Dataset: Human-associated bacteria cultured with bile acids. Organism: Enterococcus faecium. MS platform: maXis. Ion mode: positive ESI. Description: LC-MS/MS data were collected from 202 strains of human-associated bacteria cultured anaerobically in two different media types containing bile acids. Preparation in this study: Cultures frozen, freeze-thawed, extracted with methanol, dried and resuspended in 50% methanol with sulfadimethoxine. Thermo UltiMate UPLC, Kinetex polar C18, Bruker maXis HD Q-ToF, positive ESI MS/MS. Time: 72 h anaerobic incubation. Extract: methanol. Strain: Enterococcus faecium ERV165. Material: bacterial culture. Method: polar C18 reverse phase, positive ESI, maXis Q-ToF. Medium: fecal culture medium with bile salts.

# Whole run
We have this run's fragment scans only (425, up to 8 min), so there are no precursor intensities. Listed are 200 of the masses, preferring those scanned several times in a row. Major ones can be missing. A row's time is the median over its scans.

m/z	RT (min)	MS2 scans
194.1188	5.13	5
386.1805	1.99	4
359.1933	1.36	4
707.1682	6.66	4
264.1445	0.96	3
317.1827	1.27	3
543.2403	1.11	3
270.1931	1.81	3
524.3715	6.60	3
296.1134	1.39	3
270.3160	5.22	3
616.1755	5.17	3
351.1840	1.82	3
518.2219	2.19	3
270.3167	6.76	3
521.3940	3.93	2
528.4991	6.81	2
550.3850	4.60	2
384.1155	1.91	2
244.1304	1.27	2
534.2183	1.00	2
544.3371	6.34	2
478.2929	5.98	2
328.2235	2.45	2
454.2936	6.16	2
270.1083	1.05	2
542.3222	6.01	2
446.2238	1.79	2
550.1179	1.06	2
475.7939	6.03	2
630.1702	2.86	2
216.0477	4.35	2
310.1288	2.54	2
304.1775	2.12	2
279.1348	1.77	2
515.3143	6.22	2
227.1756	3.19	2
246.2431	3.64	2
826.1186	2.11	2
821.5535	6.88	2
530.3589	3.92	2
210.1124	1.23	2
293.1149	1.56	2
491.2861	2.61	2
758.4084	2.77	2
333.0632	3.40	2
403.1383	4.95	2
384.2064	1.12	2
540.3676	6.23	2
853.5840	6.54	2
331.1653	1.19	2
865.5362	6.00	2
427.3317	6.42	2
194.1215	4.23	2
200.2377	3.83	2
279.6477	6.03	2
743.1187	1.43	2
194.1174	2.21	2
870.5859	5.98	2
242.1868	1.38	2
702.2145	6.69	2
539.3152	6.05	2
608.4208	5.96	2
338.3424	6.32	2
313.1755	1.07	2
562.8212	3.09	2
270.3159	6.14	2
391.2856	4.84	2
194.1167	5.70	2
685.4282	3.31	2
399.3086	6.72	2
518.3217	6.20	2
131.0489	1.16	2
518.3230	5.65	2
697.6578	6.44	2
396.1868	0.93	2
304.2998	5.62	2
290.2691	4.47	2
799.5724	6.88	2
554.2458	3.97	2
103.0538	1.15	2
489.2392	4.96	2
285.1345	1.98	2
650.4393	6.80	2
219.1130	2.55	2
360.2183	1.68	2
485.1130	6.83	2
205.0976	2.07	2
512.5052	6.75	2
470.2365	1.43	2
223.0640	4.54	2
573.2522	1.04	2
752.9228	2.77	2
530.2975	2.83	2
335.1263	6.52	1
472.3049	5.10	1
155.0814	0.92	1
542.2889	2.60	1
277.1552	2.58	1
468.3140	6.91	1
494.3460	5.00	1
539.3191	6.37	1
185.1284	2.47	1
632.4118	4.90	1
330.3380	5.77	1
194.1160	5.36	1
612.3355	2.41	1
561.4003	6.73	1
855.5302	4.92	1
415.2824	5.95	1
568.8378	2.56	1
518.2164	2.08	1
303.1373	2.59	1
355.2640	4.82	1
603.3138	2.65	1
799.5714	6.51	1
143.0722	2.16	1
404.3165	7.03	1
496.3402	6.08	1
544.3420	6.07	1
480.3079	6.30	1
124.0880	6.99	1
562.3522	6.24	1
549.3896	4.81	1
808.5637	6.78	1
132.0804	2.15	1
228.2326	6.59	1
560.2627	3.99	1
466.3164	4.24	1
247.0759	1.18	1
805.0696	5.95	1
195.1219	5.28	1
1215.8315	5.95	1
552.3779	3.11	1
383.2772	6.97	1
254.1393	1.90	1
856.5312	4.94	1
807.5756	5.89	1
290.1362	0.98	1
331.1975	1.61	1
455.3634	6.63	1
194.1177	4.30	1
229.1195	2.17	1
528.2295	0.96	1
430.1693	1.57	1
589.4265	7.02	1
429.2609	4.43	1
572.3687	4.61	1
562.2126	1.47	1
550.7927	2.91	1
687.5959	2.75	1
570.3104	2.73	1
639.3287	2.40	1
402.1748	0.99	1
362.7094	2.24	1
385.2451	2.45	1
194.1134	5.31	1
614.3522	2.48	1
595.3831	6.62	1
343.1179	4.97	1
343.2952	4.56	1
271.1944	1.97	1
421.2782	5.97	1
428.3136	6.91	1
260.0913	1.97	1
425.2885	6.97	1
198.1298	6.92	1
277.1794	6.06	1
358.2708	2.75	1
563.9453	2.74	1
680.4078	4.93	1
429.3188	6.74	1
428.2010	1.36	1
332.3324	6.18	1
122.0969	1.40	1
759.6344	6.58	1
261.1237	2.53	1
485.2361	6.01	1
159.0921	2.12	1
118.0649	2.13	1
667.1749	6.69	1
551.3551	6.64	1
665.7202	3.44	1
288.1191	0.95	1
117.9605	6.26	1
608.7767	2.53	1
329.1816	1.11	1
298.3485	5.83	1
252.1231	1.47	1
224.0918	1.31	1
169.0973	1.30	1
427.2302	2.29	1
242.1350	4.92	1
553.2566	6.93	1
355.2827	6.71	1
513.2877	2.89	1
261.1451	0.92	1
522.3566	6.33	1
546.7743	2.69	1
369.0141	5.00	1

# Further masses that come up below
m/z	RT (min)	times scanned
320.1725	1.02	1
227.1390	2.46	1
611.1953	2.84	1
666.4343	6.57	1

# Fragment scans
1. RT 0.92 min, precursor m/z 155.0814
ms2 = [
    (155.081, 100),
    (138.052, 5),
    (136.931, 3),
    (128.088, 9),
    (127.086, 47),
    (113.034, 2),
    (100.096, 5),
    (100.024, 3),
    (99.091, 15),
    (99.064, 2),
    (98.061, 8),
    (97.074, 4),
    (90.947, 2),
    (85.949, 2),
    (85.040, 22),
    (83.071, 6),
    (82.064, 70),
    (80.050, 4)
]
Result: Likely Cyclo-prolylglycine, O=C1NCC(=O)N2CCCC12 or a close isomer (C7H10N2O2, [M+H]+). Estimated probability 0.79. Likely class: Carboxylic acids and derivatives.
Peak formulas, by exact mass:
  155.081 C7H11N2O2+ (precursor)
  127.086 C6H11N2O+ (CO lost)
  99.091 C5H11N2+ (C2O2 lost)
  98.061 C5H8NO+ (C2H3NO lost)
  85.040 C3H5N2O+ (C4H6O lost)
  82.064 C5H8N+ (C2H3NO2 lost)
  80.050 C5H6N+ (C2H5NO2 lost)

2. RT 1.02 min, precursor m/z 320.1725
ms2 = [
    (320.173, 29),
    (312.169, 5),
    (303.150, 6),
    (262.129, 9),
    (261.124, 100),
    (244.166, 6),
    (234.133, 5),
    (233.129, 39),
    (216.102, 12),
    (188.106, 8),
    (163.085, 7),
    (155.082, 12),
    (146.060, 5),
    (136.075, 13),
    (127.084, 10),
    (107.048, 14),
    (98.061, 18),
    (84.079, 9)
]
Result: [M+H]+ of C15H21N5O3; a weak lead is N=C(N)NCCCC1NC(=O)C(Cc2ccc(O)cc2)NC1=O or something close to it. Estimated probability 0.67.
Peak formulas, by exact mass:
  320.173 C15H22N5O3+ (precursor)
  261.124 C14H17N2O3+ (CH5N3 lost)
  233.129 C13H17N2O2+ (C2H5N3O lost)
  216.102 C13H14NO2+
  188.106 C12H14NO+
  155.082 C7H11N2O2+
  146.060 C9H8NO+
  136.075 C8H10NO+
  98.061 C5H8NO+

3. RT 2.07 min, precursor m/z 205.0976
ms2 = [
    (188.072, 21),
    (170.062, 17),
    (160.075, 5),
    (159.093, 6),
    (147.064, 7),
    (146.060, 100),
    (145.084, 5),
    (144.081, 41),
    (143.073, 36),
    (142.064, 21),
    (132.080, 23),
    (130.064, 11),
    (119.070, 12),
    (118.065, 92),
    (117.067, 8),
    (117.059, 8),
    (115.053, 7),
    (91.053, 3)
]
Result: [M+H]+ of Tryptophan (C11H12N2O2); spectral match. c1cccc2c(CC(N)C(=O)O)c[nH]c12 No standard was run, so an isomer is possible. Class: Organoheterocyclic compounds > Indoles and derivatives.
Peak formulas, by exact mass:
  159.093 C10H11N2+ tryptophan immonium
  146.060 C9H8NO+ (C2H5NO lost)
  144.081 C10H10N+ (CH3NO2 lost)
  143.073 C10H9N+•
  142.064 C10H8N+ (CH5NO2 lost)
  132.080 C9H10N+ from *Cc1c[nH]c2ccccc12
  130.064 C9H8N+ indolylmethyl (quinolinium)
  118.065 C8H8N+ from *c1c[nH]c2ccccc12
  115.053 C9H7+ (C2H6N2O2 lost)

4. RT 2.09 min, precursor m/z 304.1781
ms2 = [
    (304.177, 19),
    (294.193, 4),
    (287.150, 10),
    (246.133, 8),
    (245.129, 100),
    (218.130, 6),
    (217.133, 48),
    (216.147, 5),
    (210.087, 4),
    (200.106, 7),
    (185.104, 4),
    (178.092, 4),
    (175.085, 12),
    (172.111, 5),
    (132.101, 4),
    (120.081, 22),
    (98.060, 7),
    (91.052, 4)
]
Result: Likely N=C(N)NCCCC1NC(=O)C(Cc2ccccc2)NC1=O or a close isomer (C15H21N5O2, [M+H]+). Estimated probability 0.76. Likely class: Carboxylic acids and derivatives.
Peak formulas, by exact mass:
  304.177 C15H22N5O2+ (precursor)
  287.150 C15H19N4O2+ (NH3 lost)
  245.129 C14H17N2O2+ (CH5N3 lost)
  217.133 C13H17N2O+ (C2H5N3O lost)
  200.106 C13H14NO+
  185.104 C7H13N4O2+
  175.085 C8H9N5+•
  172.111 C12H14N+
  132.101 C6H14NO2+
  120.081 C8H10N+
  98.060 C5H8NO+

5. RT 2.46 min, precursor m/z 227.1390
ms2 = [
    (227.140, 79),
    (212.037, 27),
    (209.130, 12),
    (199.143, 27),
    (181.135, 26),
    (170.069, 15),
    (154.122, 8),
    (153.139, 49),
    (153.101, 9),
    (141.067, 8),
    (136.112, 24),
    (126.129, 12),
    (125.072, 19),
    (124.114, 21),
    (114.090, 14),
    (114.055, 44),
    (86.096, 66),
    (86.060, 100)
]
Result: [M+H]+ of C11H18N2O3. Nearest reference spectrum cyclo(L-Leu-L-4-Hyp), CC(C)CC1NC(=O)C2CC(O)CN2C1=O; the fit is partial, so an isomer is as likely. Belongs to Carboxylic acids and derivatives.
Peak formulas, by exact mass:
  227.140 C11H19N2O3+ (precursor)
  199.143 C10H19N2O2+ (CO lost)
  170.069 C7H10N2O3+•
  154.122 C9H16NO+ (C2H3NO2 lost)
  153.139 C9H17N2+ (C2H2O3 lost)
  136.112 C9H14N+ (C2H5NO3 lost)
  114.090 C6H12NO+
  114.055 C5H8NO2+
  86.096 C5H12N+
  86.060 C4H8NO+

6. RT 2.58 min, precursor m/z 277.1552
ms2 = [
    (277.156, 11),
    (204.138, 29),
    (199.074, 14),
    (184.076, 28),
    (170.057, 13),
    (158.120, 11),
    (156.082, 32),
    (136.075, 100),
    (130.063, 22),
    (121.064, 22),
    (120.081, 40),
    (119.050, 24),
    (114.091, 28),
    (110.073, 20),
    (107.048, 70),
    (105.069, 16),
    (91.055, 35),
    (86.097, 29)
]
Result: [M+H]+ of C15H20N2O3; a weak lead is Cyclo(Tyr-Leu), CC(C)CC1NC(=O)C(Cc2ccc(O)cc2)NC1=O or something close to it. Estimated probability 0.55. Likely class: Carboxylic acids and derivatives.
Peak formulas, by exact mass:
  204.138 C13H18NO+ (C2H3NO2 lost)
  199.074 C13H11O2+
  184.076 C12H10NO+
  136.075 C8H10NO+
  121.064 C8H9O+
  120.081 C8H10N+
  119.050 C8H7O+
  114.091 C6H12NO+
  107.048 C7H7O+
  105.069 C8H9+
  91.055 C7H7+
  86.097 C5H12N+

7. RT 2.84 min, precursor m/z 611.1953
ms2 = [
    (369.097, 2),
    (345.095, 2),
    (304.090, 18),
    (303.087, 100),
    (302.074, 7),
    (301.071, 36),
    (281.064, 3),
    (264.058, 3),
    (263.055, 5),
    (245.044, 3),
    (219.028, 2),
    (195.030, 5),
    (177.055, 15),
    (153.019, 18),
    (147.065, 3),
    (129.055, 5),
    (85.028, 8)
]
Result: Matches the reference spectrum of Hesperidin. Formula C28H34O15, ion [M+H]+, structure COc1ccc(C2CC(=O)c3c(O)cc(OC4OC(COC5OC(C)C(O)C(O)C5O)C(O)C(O)C4O)cc3O2)cc1O. The isomer Neohesperidin (COc1ccc(C2CC(=O)c3c(O)cc(OC4OC(CO)C(O)C(O)C4OC4OC(C)C(O)C(O)C4O)cc3O2)cc1O) fits about as well. Compound class: Phenylpropanoids and polyketides / Flavonoids.
Peak formulas, by exact mass:
  369.097 C20H17O7+
  345.095 C18H17O7+
  303.087 C16H15O6+
  301.071 C16H13O6+
  281.064 C13H13O7+
  263.055 C13H11O6+
  245.044 C13H9O5+
  219.028 C11H7O5+
  195.030 C9H7O5+
  177.055 C10H9O3+
  153.019 C7H5O4+
  129.055 C6H9O3+
  85.028 C4H5O2+

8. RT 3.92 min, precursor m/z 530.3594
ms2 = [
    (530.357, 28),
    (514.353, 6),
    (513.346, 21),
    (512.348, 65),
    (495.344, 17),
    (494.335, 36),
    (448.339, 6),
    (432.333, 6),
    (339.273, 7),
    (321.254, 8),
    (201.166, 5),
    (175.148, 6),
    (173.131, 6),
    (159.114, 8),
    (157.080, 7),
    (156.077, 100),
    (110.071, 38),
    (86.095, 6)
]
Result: Tentative: His-DCA (C30H47N3O5, [M+H]+), CC(CCC(=O)NC(Cc1c[nH]cn1)C(=O)O)C1CCC2C3CCC4CC(O)CCC4(C)C3CC(O)C12C, or a close isomer. The spectrum does not separate it from His-CDCA (CC(CCC(=O)NC(Cc1c[nH]cn1)C(=O)O)C1CCC2C3C(O)CC4CC(O)CCC4(C)C3CCC12C).
Peak formulas, by exact mass:
  530.357 C30H48N3O5+ (precursor)
  512.348 C30H46N3O4+ (H2O lost)
  495.344 C30H45N3O3+•
  494.335 C30H44N3O3+ (2 H2O lost)
  448.339 C27H46NO4+ (C3H2N2O lost)
  156.077 C6H10N3O2+
  110.071 C5H8N3+

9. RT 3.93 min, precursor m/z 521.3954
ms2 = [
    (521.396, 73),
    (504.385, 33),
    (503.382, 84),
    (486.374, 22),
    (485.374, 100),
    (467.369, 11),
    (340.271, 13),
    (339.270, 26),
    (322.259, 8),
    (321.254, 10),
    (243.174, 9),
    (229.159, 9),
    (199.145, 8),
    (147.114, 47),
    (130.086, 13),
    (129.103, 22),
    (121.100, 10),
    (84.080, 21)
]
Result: C30H52N2O5, [M+H]+: Lys-DCA or an isomer (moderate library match). CC(CCC(=O)NC(CCCCN)C(=O)O)C1CCC2C3CCC4CC(O)CCC4(C)C3CC(O)C12C Alternative with the same formula: Lys-CDCA (CC(CCC(=O)NC(CCCCN)C(=O)O)C1CCC2C3C(O)CC4CC(O)CCC4(C)C3CCC12C).
Peak formulas, by exact mass:
  521.396 C30H53N2O5+ (precursor)
  503.382 C30H51N2O4+ (H2O lost)
  485.374 C30H49N2O3+ (2 H2O lost)
  322.259 C16H36NO5+
  243.174 C17H23O+
  229.159 C16H21O+
  199.145 C10H19N2O2+
  147.114 C6H15N2O2+
  130.086 C6H12NO2+
  129.103 C6H13N2O+
  121.100 C9H13+
  84.080 C5H10N+

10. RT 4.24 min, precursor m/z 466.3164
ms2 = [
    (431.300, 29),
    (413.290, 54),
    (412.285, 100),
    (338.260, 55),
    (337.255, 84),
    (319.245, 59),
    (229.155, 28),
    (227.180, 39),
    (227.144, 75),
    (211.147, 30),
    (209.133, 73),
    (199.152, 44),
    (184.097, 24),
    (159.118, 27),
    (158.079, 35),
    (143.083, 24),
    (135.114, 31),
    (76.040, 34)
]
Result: Level 3: C26H43NO6 | [M+H]+ | glycocholic acid or isomer | C1(O)CC2CC(O)CCC2(C)C2CC(O)C3(C)C(C(C)CCC(=O)NCC(=O)O)CCC3C12. (Steroids and steroid derivatives).
Peak formulas, by exact mass:
  412.285 C26H38NO3+ (3 H2O lost)
  337.255 C24H33O+
  227.180 C17H23+
  227.144 C16H19O+
  211.147 C16H19+
  209.133 C16H17+
  159.118 C12H15+
  76.040 C2H6NO2+

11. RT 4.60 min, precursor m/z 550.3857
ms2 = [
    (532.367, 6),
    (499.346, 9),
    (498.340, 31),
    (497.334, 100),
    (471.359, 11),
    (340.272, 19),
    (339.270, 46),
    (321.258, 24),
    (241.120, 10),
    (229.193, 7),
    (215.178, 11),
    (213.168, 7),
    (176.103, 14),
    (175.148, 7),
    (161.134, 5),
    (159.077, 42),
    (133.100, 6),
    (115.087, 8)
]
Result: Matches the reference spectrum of Citrulline-DCA. Formula C30H51N3O6, ion [M+H]+, structure CC(CCC(=O)NC(CCCNC(N)=O)C(=O)O)C1CCC2C3CCC4CC(O)CCC4(C)C3CC(O)C12C. Ambiguous: Citrulline-UDCA (CC(CCC(=O)NC(CCCNC(N)=O)C(=O)O)C1CCC2C3C(O)CC4CC(O)CCC4(C)C3CCC12C) fits too.
Peak formulas, by exact mass:
  497.334 C30H45N2O4+ (2 H2O + NH3 lost)
  471.359 C29H47N2O3+ (CH5NO3 lost)
  339.270 C24H35O+
  215.178 C16H23+
  176.103 C6H14N3O3+
  175.148 C13H19+
  159.077 C6H11N2O3+
  133.100 C10H13+
  115.087 C5H11N2O+

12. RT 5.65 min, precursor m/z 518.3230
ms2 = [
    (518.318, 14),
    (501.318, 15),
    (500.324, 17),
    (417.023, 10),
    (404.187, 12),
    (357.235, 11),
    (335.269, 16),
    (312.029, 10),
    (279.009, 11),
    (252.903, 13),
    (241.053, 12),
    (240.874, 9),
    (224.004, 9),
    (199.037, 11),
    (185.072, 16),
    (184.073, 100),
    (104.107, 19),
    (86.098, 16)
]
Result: Lipid: LPC 18:3 (C26H48NO7P, [M+H]+).
Peak formulas, by exact mass:
  518.318 C26H49NO7P+ (precursor)
  501.318 C26H48NO6P+•
  335.269 C18H40O3P+
  199.037 C5H12O6P+
  184.073 C5H15NO4P+
  104.107 C5H14NO+

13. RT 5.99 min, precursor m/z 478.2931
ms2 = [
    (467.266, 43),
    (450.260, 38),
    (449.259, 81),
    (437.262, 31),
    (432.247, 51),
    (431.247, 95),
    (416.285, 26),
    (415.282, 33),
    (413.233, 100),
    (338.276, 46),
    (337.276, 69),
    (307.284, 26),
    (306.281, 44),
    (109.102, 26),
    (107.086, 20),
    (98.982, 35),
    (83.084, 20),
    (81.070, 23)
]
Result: Level 3: LPE 18:2 | C23H44NO7P | [M+H]+.
Peak formulas, by exact mass:
  413.233 C21H36NO5P+•
  337.276 C21H37O3+
  306.281 C20H36NO+
  109.102 C8H13+
  107.086 C8H11+
  81.070 C6H9+

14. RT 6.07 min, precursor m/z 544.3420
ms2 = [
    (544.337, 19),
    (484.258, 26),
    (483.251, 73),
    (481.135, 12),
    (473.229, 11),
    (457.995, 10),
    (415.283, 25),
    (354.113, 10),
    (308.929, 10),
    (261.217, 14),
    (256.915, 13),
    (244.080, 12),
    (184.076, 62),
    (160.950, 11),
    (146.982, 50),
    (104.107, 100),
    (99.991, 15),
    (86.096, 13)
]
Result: A weak lead: LPC 20:4, C28H50NO7P, [M+H]+. Estimated probability 0.66.
Peak formulas, by exact mass:
  544.337 C28H51NO7P+ (precursor)
  484.258 C25H41O7P+•
  184.076 C12H10NO+
  160.950 C3NO5P+•
  104.107 C5H14NO+
  86.096 C5H12N+

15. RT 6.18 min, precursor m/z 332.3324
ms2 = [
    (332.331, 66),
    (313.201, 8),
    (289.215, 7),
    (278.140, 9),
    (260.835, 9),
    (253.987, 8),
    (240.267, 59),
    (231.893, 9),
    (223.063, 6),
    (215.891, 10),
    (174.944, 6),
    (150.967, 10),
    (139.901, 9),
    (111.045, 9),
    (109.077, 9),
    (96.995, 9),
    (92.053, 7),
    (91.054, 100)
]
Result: Likely Benzyl-dimethyl-tetradecylammonium, CCCCCCCCCCCCCC[N+](C)(C)Cc1ccccc1 or a close isomer (C23H42N, [M]+). Estimated probability 0.82. Likely class: Benzene and substituted derivatives.
Peak formulas, by exact mass:
  332.331 C23H42N+ (precursor)
  240.267 C16H34N+ (C7H8 lost)
  91.054 C7H7+
Candidates, with the chance of each:
  Benzyl-dimethyl-tetradecylammonium, CCCCCCCCCCCCCC[N+](C)(C)Cc1ccccc1 as [M]+ 0.45
  N-benzylhexadecan-1-amine, CCCCCCCCCCCCCCCCNCc1ccccc1 as [M+H]+ 0.04
  Piptamine(antibiotic), CCCCCCCCCCCCCCCN(C)Cc1ccccc1 as [M+H]+ 0.03
  not listed 0.48

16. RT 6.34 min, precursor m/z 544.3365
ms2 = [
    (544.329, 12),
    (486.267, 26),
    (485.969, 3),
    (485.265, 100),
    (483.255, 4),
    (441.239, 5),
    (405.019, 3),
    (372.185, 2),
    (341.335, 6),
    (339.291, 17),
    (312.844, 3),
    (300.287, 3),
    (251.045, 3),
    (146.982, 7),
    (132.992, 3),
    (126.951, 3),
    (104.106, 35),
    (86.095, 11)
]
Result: Tentative: LPC 18:1 (C26H52NO7P, [M+Na]+). The chain is known only by its carbons and double bonds. (lysophosphatidylcholine).
Peak formulas, by exact mass:
  485.265 C23H43NaO7P+ (C3H9N lost)
  441.239 C21H39NaO6P+
  146.982 C2H5NaO4P+
  104.106 C5H14NO+
  86.095 C5H12N+

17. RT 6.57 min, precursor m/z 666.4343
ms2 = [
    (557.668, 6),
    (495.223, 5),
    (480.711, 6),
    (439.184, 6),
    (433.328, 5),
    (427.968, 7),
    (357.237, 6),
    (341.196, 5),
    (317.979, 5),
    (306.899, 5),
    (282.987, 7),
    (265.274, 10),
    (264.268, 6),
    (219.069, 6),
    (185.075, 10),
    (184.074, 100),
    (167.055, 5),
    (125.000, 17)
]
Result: A weak lead: PC 25:1;O2, C33H64NO10P, [M+H]+. Estimated probability 0.53.
Peak formulas, by exact mass:
  357.237 C16H38O6P+
  341.196 C18H29O6+
  264.268 C18H34N+
  167.055 C5H11O6+
  125.000 C2H6O4P+

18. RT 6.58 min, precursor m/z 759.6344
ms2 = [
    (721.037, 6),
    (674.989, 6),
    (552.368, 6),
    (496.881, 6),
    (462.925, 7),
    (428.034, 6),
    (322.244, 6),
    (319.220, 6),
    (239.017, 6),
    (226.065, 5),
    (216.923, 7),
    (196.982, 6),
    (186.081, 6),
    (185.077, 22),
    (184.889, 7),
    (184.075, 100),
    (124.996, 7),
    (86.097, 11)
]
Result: SM 38:1;O2, C43H87N2O6P, [M+H]+; sphingomyelin by its class-specific fragments.
Peak formulas, by exact mass:
  86.097 C5H12N+

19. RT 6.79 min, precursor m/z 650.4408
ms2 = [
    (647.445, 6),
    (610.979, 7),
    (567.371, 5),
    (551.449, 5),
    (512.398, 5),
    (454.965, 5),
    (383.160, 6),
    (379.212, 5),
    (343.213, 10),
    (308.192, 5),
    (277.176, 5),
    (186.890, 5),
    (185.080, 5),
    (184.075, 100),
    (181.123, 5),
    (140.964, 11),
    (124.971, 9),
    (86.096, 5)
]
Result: Likely the lipid PC 25:1;O (C33H64NO9P, [M+H]+). Estimated probability 0.76.
Peak formulas, by exact mass:
  343.213 C18H31O6+
  184.075 C12H10NO+
  181.123 C11H17O2+
  86.096 C5H12N+

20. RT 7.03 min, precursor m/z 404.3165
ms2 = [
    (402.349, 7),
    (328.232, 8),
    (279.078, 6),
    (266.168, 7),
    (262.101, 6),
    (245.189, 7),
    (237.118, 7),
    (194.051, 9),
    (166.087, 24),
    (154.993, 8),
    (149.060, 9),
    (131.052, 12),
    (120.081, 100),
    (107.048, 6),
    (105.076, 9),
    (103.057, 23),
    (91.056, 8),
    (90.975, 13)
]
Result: [M+H]+ of C25H41NO3; a weak lead is Phe-C16:0, CCCCCCCCCCCCCCCC(=O)NC(Cc1ccccc1)C(=O)O or something close to it. Estimated probability 0.52. Likely class: Carboxylic acids and derivatives.
Peak formulas, by exact mass:
  245.189 C17H25O+
  166.087 C9H12NO2+
  149.060 C9H9O2+
  120.081 C8H10N+
  107.048 C7H7O+

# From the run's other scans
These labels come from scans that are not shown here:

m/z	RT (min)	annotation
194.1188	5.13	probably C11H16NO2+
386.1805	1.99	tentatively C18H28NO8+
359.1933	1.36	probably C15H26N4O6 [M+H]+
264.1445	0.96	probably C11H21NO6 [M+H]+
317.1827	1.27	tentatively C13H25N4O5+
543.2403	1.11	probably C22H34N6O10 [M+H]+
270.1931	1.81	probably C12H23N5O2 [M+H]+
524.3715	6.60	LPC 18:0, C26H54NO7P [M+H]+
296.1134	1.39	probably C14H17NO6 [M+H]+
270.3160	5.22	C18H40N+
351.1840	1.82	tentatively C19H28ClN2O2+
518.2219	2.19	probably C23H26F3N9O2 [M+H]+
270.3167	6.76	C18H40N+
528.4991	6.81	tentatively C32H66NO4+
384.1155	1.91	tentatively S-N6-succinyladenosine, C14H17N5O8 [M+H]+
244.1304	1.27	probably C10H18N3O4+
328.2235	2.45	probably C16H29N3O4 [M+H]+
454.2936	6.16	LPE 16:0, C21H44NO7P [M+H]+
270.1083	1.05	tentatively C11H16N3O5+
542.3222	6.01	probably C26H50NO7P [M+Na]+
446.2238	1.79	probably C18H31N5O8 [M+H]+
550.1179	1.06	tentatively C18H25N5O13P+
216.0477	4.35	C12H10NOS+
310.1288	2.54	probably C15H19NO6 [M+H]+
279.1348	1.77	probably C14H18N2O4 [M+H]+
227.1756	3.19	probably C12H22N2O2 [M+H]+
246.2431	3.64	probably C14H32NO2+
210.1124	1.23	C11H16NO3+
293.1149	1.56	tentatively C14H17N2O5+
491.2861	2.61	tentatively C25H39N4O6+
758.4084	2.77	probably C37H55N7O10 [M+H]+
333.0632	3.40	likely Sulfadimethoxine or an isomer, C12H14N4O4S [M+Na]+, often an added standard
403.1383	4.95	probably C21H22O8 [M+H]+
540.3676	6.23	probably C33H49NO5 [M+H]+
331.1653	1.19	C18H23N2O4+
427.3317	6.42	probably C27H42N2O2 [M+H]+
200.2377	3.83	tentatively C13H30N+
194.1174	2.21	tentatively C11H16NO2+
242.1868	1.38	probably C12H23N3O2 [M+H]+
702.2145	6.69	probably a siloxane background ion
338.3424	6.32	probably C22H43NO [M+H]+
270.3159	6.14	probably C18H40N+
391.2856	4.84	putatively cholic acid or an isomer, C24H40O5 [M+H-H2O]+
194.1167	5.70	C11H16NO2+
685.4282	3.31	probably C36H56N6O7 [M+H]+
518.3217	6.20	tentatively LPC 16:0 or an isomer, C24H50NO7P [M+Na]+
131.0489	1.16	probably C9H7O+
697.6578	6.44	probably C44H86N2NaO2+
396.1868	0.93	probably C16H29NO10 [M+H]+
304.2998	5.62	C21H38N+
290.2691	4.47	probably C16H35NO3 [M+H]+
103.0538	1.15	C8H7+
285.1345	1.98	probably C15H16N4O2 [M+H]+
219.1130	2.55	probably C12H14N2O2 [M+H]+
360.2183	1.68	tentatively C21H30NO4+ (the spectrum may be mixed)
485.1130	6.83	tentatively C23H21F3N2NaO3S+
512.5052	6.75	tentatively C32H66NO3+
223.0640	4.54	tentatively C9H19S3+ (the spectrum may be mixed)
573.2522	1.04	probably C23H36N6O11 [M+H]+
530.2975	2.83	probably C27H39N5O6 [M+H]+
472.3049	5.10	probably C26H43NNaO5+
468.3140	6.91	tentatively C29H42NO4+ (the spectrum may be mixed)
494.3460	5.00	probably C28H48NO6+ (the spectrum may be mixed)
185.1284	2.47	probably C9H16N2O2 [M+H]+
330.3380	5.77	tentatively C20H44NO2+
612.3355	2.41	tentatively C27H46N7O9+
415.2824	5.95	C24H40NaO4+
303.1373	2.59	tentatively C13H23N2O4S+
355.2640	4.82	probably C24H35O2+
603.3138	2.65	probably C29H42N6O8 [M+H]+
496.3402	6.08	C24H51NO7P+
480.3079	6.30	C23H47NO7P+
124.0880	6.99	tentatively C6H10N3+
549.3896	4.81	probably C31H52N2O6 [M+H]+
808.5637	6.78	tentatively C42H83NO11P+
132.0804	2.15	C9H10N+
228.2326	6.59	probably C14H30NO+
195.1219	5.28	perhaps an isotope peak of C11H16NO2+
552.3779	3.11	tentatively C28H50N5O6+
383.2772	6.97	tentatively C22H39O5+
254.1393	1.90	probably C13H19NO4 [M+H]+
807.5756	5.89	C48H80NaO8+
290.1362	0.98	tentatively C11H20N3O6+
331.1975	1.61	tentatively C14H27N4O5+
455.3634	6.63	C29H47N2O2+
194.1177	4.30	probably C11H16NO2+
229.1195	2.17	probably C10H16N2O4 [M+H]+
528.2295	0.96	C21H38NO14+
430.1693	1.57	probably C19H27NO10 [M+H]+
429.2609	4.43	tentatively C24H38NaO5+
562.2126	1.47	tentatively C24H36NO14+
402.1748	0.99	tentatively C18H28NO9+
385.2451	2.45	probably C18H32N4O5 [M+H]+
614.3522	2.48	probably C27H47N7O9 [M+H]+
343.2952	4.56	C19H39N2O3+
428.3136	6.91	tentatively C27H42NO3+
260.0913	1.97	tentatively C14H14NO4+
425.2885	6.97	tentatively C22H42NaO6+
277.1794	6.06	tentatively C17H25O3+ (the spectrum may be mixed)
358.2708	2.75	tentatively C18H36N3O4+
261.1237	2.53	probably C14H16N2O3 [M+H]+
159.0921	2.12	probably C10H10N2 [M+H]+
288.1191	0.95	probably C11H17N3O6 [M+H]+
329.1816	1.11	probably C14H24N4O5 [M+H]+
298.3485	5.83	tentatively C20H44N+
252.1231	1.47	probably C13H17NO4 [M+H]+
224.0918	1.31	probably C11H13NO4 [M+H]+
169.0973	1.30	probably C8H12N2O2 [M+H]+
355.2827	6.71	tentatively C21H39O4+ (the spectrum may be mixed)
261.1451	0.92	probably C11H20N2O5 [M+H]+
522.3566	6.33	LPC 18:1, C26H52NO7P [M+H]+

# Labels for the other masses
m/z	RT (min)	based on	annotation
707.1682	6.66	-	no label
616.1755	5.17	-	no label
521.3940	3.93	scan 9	tentatively Lys-DCA or an isomer, C30H52N2O5 [M+H]+
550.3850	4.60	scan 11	putatively Citrulline-DCA or an isomer, C30H51N3O6 [M+H]+
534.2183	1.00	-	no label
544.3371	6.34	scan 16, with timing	probably [M+Na]+ of the molecule that gives 522.3566 (LPC 18:1)
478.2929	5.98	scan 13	LPE 18:2, C23H44NO7P [M+H]+
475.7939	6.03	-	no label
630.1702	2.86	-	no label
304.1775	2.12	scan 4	likely N=C(N)NCCCC1NC(=O)C(Cc2ccccc2)NC1=O or an isomer, C15H21N5O2 [M+H]+
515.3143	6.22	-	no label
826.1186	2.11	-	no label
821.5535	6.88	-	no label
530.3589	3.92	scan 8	tentatively His-DCA or an isomer, C30H47N3O5 [M+H]+
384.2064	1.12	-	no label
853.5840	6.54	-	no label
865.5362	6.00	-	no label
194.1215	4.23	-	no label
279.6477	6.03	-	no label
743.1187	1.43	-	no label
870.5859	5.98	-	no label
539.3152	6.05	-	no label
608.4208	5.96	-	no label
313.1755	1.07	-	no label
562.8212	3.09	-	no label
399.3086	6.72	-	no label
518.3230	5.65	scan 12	LPC 18:3, C26H48NO7P [M+H]+
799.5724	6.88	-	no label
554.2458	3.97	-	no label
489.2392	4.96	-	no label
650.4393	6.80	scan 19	likely PC 25:1;O, C33H64NO9P [M+H]+
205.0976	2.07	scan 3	putatively Tryptophan, C11H12N2O2 [M+H]+
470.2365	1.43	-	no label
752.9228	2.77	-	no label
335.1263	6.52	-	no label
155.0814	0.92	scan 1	likely Cyclo-prolylglycine or an isomer, C7H10N2O2 [M+H]+
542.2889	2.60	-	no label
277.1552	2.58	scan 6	tentatively Cyclo(Tyr-Leu) or an isomer, C15H20N2O3 [M+H]+
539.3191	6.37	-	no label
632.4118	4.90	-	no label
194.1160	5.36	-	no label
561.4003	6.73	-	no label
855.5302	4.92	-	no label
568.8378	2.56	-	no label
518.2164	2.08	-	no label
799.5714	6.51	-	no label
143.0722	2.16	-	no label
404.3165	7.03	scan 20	tentatively Phe-C16:0 or an isomer, C25H41NO3 [M+H]+
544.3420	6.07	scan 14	tentatively LPC 20:4, C28H50NO7P [M+H]+
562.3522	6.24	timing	probably [M+Na]+ of the molecule that gives 540.3676 (C33H49NO5)
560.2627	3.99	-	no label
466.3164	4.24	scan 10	tentatively glycocholic acid or an isomer, C26H43NO6 [M+H]+
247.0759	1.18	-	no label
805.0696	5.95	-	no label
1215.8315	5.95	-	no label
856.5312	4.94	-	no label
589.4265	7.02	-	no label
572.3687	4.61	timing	probably [M+Na]+ of the molecule that gives 550.3850 (putatively Citrulline-DCA or an isomer)
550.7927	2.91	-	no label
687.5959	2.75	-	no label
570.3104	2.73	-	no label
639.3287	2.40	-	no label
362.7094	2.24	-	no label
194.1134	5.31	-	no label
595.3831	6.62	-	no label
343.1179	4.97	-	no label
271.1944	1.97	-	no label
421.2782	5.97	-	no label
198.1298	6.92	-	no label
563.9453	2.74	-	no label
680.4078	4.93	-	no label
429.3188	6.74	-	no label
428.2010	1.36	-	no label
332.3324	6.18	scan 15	likely Benzyl-dimethyl-tetradecylammonium or an isomer, C23H42N [M]+, usually a lab contaminant
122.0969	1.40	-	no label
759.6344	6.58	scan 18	SM 38:1;O2, C43H87N2O6P [M+H]+
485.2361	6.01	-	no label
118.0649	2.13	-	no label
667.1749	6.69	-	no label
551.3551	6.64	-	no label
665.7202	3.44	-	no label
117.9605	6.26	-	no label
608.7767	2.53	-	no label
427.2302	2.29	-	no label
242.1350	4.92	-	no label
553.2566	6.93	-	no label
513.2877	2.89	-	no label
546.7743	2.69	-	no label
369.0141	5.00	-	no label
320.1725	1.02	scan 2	tentatively N=C(N)NCCCC1NC(=O)C(Cc2ccc(O)cc2)NC1=O or an isomer, C15H21N5O3 [M+H]+
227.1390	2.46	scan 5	tentatively cyclo(L-Leu-L-4-Hyp) or an isomer, C11H18N2O3 [M+H]+
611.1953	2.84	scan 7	putatively Hesperidin or an isomer, C28H34O15 [M+H]+
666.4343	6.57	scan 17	tentatively PC 25:1;O2, C33H64NO10P [M+H]+

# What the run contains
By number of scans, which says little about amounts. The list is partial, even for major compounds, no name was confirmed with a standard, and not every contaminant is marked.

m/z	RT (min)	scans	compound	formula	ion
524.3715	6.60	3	LPC 18:0	C26H54NO7P	[M+H]+
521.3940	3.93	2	tentatively Lys-DCA or an isomer	C30H52N2O5	[M+H]+
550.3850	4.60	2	putatively Citrulline-DCA or an isomer	C30H51N3O6	[M+H]+
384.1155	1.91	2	tentatively S-N6-succinyladenosine	C14H17N5O8	[M+H]+
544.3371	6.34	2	LPC 18:1	C26H52NO7P	probably [M+Na]+
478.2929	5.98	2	LPE 18:2	C23H44NO7P	[M+H]+
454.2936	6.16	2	LPE 16:0	C21H44NO7P	[M+H]+
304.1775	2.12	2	likely N=C(N)NCCCC1NC(=O)C(Cc2ccccc2)NC1=O or an isomer	C15H21N5O2	[M+H]+
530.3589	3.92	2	tentatively His-DCA or an isomer	C30H47N3O5	[M+H]+
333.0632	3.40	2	likely Sulfadimethoxine or an isomer, often an added standard	C12H14N4O4S	[M+Na]+
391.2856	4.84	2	putatively cholic acid or an isomer	C24H40O5	[M+H-H2O]+
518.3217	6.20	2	tentatively LPC 16:0 or an isomer	C24H50NO7P	[M+Na]+
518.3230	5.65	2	LPC 18:3	C26H48NO7P	[M+H]+
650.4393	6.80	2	likely PC 25:1;O	C33H64NO9P	[M+H]+
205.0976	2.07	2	putatively Tryptophan	C11H12N2O2	[M+H]+
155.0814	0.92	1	likely Cyclo-prolylglycine or an isomer	C7H10N2O2	[M+H]+
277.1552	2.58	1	tentatively Cyclo(Tyr-Leu) or an isomer	C15H20N2O3	[M+H]+
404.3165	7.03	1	tentatively Phe-C16:0 or an isomer	C25H41NO3	[M+H]+
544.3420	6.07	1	tentatively LPC 20:4	C28H50NO7P	[M+H]+
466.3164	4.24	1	tentatively glycocholic acid or an isomer	C26H43NO6	[M+H]+
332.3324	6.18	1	likely Benzyl-dimethyl-tetradecylammonium or an isomer, usually a lab contaminant	C23H42N	[M]+
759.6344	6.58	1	SM 38:1;O2	C43H87N2O6P	[M+H]+
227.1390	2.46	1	tentatively cyclo(L-Leu-L-4-Hyp) or an isomer	C11H18N2O3	[M+H]+
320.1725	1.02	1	tentatively N=C(N)NCCCC1NC(=O)C(Cc2ccc(O)cc2)NC1=O or an isomer	C15H21N5O3	[M+H]+
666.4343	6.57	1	tentatively PC 25:1;O2	C33H64NO10P	[M+H]+
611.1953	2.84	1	putatively Hesperidin or an isomer	C28H34O15	[M+H]+